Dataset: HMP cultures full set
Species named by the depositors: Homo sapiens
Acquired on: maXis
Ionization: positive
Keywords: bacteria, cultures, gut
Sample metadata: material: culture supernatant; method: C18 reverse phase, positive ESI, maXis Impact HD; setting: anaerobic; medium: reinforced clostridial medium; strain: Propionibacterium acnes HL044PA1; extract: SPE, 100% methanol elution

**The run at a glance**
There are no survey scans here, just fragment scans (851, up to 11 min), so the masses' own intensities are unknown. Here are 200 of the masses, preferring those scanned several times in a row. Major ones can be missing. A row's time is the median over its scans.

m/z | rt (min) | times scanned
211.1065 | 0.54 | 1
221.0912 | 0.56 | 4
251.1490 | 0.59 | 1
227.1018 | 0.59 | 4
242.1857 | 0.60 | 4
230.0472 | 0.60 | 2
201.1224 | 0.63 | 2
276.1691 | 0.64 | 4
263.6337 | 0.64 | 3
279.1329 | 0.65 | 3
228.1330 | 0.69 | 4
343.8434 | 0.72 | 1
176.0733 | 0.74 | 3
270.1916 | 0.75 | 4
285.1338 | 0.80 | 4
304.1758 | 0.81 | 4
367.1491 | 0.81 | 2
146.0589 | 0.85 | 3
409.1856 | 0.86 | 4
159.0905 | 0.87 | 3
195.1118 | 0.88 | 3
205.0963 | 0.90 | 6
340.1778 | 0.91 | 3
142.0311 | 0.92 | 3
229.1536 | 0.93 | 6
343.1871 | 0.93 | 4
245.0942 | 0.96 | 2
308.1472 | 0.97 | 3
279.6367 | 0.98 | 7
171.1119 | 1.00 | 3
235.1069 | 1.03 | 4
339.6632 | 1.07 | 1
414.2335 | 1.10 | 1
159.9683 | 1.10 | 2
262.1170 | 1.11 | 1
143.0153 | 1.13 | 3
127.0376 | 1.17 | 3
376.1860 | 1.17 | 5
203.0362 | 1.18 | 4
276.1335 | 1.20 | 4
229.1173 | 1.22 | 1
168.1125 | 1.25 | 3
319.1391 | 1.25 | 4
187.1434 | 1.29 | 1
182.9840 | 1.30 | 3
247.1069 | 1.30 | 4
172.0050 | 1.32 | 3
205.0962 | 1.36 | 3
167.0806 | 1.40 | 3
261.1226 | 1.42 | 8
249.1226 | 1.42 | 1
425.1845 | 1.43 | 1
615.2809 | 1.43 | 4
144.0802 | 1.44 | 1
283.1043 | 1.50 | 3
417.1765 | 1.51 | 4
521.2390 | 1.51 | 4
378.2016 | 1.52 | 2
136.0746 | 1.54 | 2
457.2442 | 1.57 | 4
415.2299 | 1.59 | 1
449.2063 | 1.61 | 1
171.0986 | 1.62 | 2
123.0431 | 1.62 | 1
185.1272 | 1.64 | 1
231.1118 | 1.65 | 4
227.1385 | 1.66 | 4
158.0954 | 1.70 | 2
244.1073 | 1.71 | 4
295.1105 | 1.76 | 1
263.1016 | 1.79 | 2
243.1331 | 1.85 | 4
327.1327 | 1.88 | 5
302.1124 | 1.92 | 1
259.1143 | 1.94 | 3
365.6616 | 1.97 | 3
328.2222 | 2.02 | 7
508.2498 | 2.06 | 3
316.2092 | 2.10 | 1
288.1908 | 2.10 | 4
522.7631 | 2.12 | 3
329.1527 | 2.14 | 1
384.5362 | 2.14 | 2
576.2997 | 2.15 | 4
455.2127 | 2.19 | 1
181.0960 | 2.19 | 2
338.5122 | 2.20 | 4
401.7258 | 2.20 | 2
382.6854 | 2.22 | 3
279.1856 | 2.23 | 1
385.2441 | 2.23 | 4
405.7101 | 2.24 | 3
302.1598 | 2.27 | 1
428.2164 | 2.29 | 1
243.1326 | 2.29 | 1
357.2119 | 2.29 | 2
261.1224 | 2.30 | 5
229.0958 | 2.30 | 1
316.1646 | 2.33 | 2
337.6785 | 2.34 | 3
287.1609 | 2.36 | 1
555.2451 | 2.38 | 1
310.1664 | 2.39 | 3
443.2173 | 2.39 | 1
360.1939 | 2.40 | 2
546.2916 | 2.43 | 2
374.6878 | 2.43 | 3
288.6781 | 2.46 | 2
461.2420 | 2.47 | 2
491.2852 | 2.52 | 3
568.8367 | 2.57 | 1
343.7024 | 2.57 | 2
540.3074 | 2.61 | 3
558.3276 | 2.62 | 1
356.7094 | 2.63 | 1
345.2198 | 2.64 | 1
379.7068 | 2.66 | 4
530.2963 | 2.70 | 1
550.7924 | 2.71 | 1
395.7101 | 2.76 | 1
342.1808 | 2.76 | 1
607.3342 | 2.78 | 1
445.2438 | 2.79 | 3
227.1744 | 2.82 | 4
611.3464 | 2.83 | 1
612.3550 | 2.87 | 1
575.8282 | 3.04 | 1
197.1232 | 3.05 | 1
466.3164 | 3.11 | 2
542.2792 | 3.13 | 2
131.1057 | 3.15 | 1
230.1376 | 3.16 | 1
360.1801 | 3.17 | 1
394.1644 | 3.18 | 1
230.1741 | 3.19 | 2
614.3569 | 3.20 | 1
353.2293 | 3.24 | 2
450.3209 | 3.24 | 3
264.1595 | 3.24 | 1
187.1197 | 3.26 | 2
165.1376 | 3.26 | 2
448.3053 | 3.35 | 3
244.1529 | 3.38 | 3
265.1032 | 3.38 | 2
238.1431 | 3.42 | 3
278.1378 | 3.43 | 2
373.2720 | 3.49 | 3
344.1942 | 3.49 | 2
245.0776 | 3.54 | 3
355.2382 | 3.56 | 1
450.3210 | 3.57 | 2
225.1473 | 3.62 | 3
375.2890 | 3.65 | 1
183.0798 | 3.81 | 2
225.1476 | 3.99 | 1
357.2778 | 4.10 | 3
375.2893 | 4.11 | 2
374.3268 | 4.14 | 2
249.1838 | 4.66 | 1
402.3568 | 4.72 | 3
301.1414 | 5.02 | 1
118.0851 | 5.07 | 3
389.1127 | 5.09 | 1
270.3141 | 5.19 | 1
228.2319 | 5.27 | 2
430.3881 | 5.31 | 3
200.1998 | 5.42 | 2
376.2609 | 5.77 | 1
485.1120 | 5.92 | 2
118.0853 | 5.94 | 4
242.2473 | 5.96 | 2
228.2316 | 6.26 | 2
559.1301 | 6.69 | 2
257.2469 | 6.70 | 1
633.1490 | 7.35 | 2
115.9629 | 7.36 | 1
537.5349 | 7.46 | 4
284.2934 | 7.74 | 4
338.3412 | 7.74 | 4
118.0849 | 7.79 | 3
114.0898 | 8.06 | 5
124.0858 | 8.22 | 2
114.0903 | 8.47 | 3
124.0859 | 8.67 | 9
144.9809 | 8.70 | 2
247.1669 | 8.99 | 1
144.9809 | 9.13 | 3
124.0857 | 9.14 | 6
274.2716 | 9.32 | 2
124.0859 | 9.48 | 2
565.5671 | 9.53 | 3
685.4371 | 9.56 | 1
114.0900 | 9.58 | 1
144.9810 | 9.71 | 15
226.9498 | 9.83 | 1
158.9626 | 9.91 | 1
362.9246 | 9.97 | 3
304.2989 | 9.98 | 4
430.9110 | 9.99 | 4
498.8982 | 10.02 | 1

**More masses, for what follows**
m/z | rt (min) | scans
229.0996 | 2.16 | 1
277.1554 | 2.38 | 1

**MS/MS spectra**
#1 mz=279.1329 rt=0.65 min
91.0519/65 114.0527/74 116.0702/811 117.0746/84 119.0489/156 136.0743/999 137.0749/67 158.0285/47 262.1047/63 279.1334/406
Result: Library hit: tyrosyl-proline; C14H18N2O4; [M+H]+; N1(C(=O)C(N)Cc2ccc(O)cc2)CCCC1C(=O)O. Compound class: Carboxylic acids and derivatives.

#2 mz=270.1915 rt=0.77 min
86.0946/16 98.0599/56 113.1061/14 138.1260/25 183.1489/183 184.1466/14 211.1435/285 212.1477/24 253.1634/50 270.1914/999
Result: Precursor loses NH3 to 253.1634. Tentatively cyclo(L-Leu-Arg), CC(C)CC1NC(=O)C(CCCNC(=N)N)NC1=O or a related isomer (C12H23N5O2, [M+H]+). Class: Carboxylic acids and derivatives.

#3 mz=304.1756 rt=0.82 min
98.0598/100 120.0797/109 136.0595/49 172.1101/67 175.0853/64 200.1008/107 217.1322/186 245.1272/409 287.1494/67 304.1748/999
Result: Precursor loses NH3 to 287.1494. [M+H]+ of C15H21N5O2; probably N=C(N)NCCCC1NC(=O)C(Cc2ccccc2)NC1=O or a near isomer. Class: Carboxylic acids and derivatives.

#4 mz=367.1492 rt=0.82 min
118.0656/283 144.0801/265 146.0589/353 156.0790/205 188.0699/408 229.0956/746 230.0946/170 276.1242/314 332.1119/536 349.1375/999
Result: Precursor loses H2O to 349.1375, H2O + NH3 to 332.1119. [M+H]+ of C17H22N2O7; probably 1-beta-D-Glucopyranosyl-L-tryptophan, NC(Cc1cn(C2OC(CO)C(O)C(O)C2O)c2ccccc12)C(=O)O or a near isomer.

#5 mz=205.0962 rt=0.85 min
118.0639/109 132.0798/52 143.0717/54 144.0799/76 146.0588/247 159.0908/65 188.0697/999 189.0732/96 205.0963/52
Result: Tryptophan, C11H12N2O2, [M+H]+, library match (level 2). SMILES NC(Cc1c[nH]c2ccccc12)C(=O)O Ambiguous: O=C(O)CNCc1c[nH]c2ccccc12 fits too. Belongs to Organoheterocyclic compounds > Indoles and derivatives.

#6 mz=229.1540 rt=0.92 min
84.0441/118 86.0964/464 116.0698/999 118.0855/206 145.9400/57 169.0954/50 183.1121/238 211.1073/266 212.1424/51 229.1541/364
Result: Ion C11H21N2O3+, likely [M+H]+ of C11H20N2O3; structure open. Class: Carboxylic acids and derivatives.
Possible structures for C11H20N2O3 [M+H]+ (probability): H-Ile-Pro-OH, CCC(C)C(N)C(=O)N1CCCC1C(=O)O, p=0.19; Leucylproline, CC(C)CC(N)C(=O)N1CCCC1C(=O)O, p=0.10; other, p=0.71

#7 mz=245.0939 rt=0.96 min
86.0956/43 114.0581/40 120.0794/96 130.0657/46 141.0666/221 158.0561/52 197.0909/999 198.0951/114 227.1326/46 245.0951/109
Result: Precursor loses CH4S to 197.0909. Tentatively CSCCC1NC(=O)C2CC(O)CN2C1=O or a related isomer (C10H16N2O3S, [M+H]+). Class: Carboxylic acids and derivatives.

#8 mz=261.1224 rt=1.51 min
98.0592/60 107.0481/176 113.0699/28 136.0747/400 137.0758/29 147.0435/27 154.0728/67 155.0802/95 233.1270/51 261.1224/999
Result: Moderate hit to cyclo(tyrosyl-prolyl), O=C1C(Cc2ccc(O)cc2)N=C(O)C2CCCN12; C14H16N2O3 as [M+H]+. The formula is firmer than the structure. (Carboxylic acids and derivatives)

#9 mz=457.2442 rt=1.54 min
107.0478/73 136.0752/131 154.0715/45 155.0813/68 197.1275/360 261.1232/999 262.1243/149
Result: Tentatively Mabetailiamide, CC(C)C1NC(=O)C2CCCN2C(=O)C(Cc2ccc(O)cc2)NC(=O)C2CCCN2C1=O or a related isomer (C24H32N4O5, [M+H]+). Class: Carboxylic acids and derivatives.

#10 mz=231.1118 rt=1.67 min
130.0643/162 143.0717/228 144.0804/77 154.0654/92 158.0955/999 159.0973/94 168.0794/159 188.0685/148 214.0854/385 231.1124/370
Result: C13H14N2O2, seen as [M+H]+. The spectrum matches Tetrahydroharman-3-carboxylic acid, CC1NC(C(=O)O)Cc2c1[nH]c1ccccc21 (MSI level 2). Compound class: Harmala alkaloids.

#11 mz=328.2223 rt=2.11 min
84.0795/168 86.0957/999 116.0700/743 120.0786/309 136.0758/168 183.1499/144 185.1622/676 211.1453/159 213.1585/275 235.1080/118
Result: Ion C16H30N3O4+, likely [M+H]+ of C16H29N3O4; structure open.
Possible structures for C16H29N3O4 [M+H]+ (probability): Val-Leu-Pro, CC(C)CC(NC(=O)C(N)C(C)C)C(=O)N1CCCC1C(=O)O, p=0.04; Leu-Val-Pro, CC(C)CC(N)C(=O)NC(C(=O)N1CCCC1C(=O)O)C(C)C, p=0.04; Val-Ile-Pro, CCC(C)C(NC(=O)C(N)C(C)C)C(=O)N1CCCC1C(=O)O, p=0.03; Ile-Val-Pro, CCC(C)C(N)C(=O)NC(C(=O)N1CCCC1C(=O)O)C(C)C, p=0.03; other, p=0.86

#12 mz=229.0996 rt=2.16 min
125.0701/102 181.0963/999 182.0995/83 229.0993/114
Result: Precursor loses CH4S to 181.0963. Tentatively cyclo(methionylpropyl), CSCCC1NC(=O)C2CCCN2C1=O or a related isomer (C10H16N2O2S, [M+H]+).

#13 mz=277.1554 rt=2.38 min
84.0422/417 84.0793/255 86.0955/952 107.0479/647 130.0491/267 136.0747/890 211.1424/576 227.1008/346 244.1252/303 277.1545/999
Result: Tentatively Cyclo(Tyr-Leu), CC(C)CC1NC(=O)C(Cc2ccc(O)cc2)NC1=O or a related isomer (C15H20N2O3, [M+H]+).
Possible structures for C15H20N2O3 [M+H]+ (probability): Cyclo(Tyr-Leu), CC(C)CC1NC(=O)C(Cc2ccc(O)cc2)NC1=O, p=0.41; CCC(C)C1NC(=O)C(Cc2ccc(O)cc2)NC1=O, p=0.11; other, p=0.48

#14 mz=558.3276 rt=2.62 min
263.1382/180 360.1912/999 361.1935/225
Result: [M+H]+ of C29H43N5O6; probably CC(C)C(N)C(=O)NC(C(=O)N1CCCC1C(=O)N1CCCC1C(=O)NC(Cc1ccccc1)C(=O)O)C(C)C or a near isomer. Class: Polypeptides.

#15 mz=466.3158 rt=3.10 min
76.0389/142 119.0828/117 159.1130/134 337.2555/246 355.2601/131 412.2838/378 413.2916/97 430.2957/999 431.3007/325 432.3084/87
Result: Level 3: C26H43NO6 | [M+H]+ | glycohyocholic acid or isomer | CC(CCC(=O)NCC(=O)O)C1CCC2C3C(O)C(O)C4CC(O)CCC4(C)C3CCC12C. Belongs to Steroids and steroid derivatives.

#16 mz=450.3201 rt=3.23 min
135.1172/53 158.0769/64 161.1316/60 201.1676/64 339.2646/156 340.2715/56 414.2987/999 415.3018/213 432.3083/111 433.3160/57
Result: Tentative: Glycoursodeoxycholic acid (C26H43NO5, [M+H]+), C1CC2C(C(O)CC3CC(O)CCC32C)C2CCC(C(C)CCC(=O)NCC(=O)O)C12C, or a close isomer. Ambiguous: Glycohyodeoxycholic acid (CC(CCC(=O)NCC(=O)O)C1CCC2C3CC(O)C4CC(O)CCC4(C)C3CCC12C) fits too. Compound class: Steroids and steroid derivatives.

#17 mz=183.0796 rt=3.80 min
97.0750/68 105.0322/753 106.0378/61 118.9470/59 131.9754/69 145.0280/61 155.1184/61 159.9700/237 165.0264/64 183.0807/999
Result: Precursor loses C6H6 to 105.0322. Tentatively Benzophenone, O=C(c1ccccc1)c1ccccc1 (C13H10O, [M+H]+). Class: Benzene and substituted derivatives.
Possible structures for C13H10O [M+H]+ (probability): Benzophenone, O=C(c1ccccc1)c1ccccc1, p=0.60; other, p=0.40

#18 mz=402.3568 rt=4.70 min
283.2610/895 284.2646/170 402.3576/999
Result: [M]+ of C23H48NO4; probably 2-hexadecanoyloxyethyl-bis(2-hydroxyethyl)-methylazanium, CCCCCCCCCCCCCCCC(=O)OCC[N+](C)(CCO)CCO or a near isomer.

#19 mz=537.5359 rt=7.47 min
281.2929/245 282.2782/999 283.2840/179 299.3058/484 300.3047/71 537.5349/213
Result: Tentatively N-[2-(hexadecanoylamino)ethyl]hexadecanamide, CCCCCCCCCCCCCCCC(=O)NCCNC(=O)CCCCCCCCCCCCCCC or a related isomer (C34H68N2O2, [M+H]+). Class: Fatty Acyls.

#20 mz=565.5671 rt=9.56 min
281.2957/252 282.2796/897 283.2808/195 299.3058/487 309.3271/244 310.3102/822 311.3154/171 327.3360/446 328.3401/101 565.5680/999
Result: [M+H]+ of C36H72N2O2; probably N-[2-(hexadecanoylamino)ethyl]octadecanamide, CCCCCCCCCCCCCCCCCC(=O)NCCNC(=O)CCCCCCCCCCCCCCC or a near isomer. Class: Fatty Acyls.

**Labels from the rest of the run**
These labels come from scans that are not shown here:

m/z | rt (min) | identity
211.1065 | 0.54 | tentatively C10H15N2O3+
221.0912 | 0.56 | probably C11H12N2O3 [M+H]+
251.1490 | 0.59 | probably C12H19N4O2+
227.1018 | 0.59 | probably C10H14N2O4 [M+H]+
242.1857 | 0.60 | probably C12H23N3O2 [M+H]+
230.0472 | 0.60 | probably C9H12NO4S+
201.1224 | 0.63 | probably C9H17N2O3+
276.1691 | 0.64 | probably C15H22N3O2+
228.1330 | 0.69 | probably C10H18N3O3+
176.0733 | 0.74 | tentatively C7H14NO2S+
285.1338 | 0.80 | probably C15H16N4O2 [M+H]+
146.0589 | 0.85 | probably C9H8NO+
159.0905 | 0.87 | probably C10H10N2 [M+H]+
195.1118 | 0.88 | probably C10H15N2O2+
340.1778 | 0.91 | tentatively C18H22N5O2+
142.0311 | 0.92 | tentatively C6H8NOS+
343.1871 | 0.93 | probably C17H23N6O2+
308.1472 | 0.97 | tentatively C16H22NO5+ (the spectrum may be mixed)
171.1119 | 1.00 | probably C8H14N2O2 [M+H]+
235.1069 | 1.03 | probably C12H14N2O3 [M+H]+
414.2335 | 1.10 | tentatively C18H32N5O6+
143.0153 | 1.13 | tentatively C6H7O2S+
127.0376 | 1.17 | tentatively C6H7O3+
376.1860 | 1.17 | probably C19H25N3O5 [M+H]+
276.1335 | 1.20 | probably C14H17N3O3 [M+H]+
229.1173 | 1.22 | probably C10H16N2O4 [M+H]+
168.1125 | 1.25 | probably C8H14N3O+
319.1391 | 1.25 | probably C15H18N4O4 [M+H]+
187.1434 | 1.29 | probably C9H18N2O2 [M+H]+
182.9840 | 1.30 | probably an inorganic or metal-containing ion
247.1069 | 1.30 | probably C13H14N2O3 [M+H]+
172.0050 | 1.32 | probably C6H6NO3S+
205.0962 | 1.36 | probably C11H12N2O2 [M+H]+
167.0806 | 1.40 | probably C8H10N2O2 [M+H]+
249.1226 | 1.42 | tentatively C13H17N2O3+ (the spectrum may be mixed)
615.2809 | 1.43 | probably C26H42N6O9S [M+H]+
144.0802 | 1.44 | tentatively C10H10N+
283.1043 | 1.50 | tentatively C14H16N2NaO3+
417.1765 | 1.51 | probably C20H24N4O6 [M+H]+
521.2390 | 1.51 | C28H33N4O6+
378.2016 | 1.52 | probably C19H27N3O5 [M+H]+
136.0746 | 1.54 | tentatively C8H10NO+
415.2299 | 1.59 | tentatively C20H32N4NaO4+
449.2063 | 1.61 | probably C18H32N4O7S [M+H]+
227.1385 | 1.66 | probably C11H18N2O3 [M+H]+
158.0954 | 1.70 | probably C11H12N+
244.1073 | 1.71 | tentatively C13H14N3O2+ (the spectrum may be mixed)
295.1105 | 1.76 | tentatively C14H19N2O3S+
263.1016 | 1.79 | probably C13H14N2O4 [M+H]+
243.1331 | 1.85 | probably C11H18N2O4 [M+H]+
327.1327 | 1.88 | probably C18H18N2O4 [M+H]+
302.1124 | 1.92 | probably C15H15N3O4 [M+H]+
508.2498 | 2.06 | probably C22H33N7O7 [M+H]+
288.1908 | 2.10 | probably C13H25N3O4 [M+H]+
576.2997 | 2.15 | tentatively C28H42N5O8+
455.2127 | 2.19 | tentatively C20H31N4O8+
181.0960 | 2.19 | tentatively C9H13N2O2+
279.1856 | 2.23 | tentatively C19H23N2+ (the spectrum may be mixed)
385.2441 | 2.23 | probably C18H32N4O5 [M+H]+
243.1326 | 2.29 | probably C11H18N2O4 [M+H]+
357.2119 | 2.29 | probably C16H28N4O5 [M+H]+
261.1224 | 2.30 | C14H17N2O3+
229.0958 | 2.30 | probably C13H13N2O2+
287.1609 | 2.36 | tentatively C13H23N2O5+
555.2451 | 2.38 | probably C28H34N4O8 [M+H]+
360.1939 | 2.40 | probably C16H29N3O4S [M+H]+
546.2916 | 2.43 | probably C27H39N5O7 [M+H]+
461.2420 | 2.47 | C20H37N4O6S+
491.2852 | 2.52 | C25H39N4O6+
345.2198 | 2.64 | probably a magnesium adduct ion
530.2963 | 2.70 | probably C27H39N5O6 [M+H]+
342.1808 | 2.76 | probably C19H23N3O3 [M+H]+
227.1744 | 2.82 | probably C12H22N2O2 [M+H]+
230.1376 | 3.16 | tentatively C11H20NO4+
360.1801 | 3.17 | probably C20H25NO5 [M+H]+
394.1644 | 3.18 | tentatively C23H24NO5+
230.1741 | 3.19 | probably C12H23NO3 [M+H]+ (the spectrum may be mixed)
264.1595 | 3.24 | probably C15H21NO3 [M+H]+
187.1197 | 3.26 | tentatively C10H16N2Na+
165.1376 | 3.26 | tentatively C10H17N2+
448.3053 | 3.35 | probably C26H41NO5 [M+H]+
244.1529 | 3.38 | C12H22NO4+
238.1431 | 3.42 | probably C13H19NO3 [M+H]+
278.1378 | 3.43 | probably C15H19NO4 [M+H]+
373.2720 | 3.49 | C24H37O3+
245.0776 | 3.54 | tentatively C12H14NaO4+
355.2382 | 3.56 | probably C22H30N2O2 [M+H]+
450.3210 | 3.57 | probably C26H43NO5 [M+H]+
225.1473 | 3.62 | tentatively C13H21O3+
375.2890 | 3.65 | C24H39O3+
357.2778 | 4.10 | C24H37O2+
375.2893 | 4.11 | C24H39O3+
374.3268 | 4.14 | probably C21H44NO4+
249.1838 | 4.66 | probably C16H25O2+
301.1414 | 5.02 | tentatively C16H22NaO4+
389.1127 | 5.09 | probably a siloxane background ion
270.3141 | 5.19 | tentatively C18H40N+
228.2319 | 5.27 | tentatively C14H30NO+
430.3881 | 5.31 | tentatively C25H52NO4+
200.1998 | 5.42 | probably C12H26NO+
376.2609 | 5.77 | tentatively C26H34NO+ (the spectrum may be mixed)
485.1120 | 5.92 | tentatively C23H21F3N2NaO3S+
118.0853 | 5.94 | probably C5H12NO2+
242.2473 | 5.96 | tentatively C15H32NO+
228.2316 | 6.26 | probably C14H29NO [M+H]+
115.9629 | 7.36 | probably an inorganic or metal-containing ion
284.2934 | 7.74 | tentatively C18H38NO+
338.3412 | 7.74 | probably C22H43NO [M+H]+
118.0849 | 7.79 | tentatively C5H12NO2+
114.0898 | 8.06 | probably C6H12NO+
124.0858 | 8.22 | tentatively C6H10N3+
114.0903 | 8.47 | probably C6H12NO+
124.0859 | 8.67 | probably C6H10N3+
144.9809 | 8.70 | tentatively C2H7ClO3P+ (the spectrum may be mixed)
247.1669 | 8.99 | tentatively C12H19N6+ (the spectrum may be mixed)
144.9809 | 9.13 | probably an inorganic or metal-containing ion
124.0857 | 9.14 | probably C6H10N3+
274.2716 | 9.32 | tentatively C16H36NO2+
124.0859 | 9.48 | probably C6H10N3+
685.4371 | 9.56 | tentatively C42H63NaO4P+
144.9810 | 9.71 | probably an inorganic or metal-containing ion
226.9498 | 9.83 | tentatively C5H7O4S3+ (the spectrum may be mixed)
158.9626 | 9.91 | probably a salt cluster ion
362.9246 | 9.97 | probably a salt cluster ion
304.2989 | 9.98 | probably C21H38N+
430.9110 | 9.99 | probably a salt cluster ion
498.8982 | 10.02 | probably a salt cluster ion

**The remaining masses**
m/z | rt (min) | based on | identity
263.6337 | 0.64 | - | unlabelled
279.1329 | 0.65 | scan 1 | putatively tyrosyl-proline, C14H18N2O4 [M+H]+
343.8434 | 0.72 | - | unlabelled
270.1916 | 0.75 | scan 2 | tentatively cyclo(L-Leu-Arg) or an isomer, C12H23N5O2 [M+H]+
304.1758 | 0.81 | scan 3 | likely N=C(N)NCCCC1NC(=O)C(Cc2ccccc2)NC1=O or an isomer, C15H21N5O2 [M+H]+
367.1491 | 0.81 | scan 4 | likely 1-beta-D-Glucopyranosyl-L-tryptophan or an isomer, C17H22N2O7 [M+H]+
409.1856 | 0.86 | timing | probably [2M+H]+ of the molecule that gives 205.0963 (putatively Tryptophan or an isomer)
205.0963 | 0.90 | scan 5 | putatively Tryptophan or an isomer, C11H12N2O2 [M+H]+
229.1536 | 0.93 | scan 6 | probably C11H20N2O3 [M+H]+
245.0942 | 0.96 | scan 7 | tentatively CSCCC1NC(=O)C2CC(O)CN2C1=O or an isomer, C10H16N2O3S [M+H]+
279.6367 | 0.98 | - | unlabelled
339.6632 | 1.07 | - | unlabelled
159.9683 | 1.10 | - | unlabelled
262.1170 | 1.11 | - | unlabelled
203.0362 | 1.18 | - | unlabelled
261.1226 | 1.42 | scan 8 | tentatively cyclo(tyrosyl-prolyl) or an isomer, C14H16N2O3 [M+H]+
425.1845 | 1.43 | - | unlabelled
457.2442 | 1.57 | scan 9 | tentatively Mabetailiamide or an isomer, C24H32N4O5 [M+H]+
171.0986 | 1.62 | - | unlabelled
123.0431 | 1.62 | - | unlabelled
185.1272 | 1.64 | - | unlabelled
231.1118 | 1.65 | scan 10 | putatively Tetrahydroharman-3-carboxylic acid, C13H14N2O2 [M+H]+
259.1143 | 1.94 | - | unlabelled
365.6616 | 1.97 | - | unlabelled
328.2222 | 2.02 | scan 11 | probably C16H29N3O4 [M+H]+
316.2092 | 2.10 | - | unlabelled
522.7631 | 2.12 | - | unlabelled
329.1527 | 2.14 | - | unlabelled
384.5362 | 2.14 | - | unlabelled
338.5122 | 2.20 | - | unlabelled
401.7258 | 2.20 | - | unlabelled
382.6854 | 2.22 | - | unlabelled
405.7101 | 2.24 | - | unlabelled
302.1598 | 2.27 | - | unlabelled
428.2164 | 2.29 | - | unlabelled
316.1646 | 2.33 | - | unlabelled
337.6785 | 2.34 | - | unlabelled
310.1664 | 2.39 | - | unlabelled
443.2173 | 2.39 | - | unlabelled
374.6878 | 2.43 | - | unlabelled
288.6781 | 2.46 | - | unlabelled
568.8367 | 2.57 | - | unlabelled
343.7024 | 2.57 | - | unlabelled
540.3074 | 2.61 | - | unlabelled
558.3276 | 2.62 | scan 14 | likely CC(C)C(N)C(=O)NC(C(=O)N1CCCC1C(=O)N1CCCC1C(=O)NC(Cc1ccccc1)C(=O)O)C(C)C or an isomer, C29H43N5O6 [M+H]+
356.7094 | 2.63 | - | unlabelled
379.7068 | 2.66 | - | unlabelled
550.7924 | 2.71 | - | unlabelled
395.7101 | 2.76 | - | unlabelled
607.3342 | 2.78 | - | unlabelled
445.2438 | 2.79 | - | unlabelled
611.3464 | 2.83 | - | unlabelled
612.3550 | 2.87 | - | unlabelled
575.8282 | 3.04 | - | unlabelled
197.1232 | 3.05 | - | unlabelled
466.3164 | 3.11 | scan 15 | tentatively glycohyocholic acid or an isomer, C26H43NO6 [M+H]+
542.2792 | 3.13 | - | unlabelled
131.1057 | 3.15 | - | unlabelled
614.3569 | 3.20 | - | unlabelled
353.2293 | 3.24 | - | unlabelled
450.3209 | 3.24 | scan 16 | tentatively Glycoursodeoxycholic acid or an isomer, C26H43NO5 [M+H]+
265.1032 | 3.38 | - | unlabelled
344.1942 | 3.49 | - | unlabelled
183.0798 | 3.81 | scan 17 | tentatively Benzophenone, C13H10O [M+H]+, usually a lab contaminant
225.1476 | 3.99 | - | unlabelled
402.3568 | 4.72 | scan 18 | likely 2-hexadecanoyloxyethyl-bis(2-hydroxyethyl)-methylazanium or an isomer, C23H48NO4 [M]+, usually a lab contaminant
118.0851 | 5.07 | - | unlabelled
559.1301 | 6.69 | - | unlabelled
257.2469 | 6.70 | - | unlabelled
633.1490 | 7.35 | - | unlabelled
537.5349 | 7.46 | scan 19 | tentatively N-[2-(hexadecanoylamino)ethyl]hexadecanamide or an isomer, C34H68N2O2 [M+H]+, usually a lab contaminant
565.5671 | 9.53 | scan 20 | likely N-[2-(hexadecanoylamino)ethyl]octadecanamide or an isomer, C36H72N2O2 [M+H]+, usually a lab contaminant
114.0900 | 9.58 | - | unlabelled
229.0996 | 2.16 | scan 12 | tentatively cyclo(methionylpropyl) or an isomer, C10H16N2O2S [M+H]+
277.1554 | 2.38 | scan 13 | tentatively Cyclo(Tyr-Leu) or an isomer, C15H20N2O3 [M+H]+

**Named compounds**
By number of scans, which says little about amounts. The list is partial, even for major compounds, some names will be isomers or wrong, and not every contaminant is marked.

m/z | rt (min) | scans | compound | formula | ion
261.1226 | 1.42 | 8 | tentatively cyclo(tyrosyl-prolyl) or an isomer | C14H16N2O3 | [M+H]+
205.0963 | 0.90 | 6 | putatively Tryptophan or an isomer | C11H12N2O2 | [M+H]+
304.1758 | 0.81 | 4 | likely N=C(N)NCCCC1NC(=O)C(Cc2ccccc2)NC1=O or an isomer | C15H21N5O2 | [M+H]+
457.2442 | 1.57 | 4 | tentatively Mabetailiamide or an isomer | C24H32N4O5 | [M+H]+
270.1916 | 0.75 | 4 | tentatively cyclo(L-Leu-Arg) or an isomer | C12H23N5O2 | [M+H]+
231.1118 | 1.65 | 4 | putatively Tetrahydroharman-3-carboxylic acid | C13H14N2O2 | [M+H]+
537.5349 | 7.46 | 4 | tentatively N-[2-(hexadecanoylamino)ethyl]hexadecanamide or an isomer, usually a lab contaminant | C34H68N2O2 | [M+H]+
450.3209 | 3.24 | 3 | tentatively Glycoursodeoxycholic acid or an isomer | C26H43NO5 | [M+H]+
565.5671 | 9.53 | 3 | likely N-[2-(hexadecanoylamino)ethyl]octadecanamide or an isomer, usually a lab contaminant | C36H72N2O2 | [M+H]+
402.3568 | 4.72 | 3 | likely 2-hexadecanoyloxyethyl-bis(2-hydroxyethyl)-methylazanium or an isomer, usually a lab contaminant | C23H48NO4 | [M]+
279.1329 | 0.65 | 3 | putatively tyrosyl-proline | C14H18N2O4 | [M+H]+
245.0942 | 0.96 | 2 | tentatively CSCCC1NC(=O)C2CC(O)CN2C1=O or an isomer | C10H16N2O3S | [M+H]+
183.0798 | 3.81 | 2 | tentatively Benzophenone, usually a lab contaminant | C13H10O | [M+H]+
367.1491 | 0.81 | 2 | likely 1-beta-D-Glucopyranosyl-L-tryptophan or an isomer | C17H22N2O7 | [M+H]+
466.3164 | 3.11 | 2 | tentatively glycohyocholic acid or an isomer | C26H43NO6 | [M+H]+
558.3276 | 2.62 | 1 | likely CC(C)C(N)C(=O)NC(C(=O)N1CCCC1C(=O)N1CCCC1C(=O)NC(Cc1ccccc1)C(=O)O)C(C)C or an isomer | C29H43N5O6 | [M+H]+
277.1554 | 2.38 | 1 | tentatively Cyclo(Tyr-Leu) or an isomer | C15H20N2O3 | [M+H]+
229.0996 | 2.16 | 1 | tentatively cyclo(methionylpropyl) or an isomer | C10H16N2O2S | [M+H]+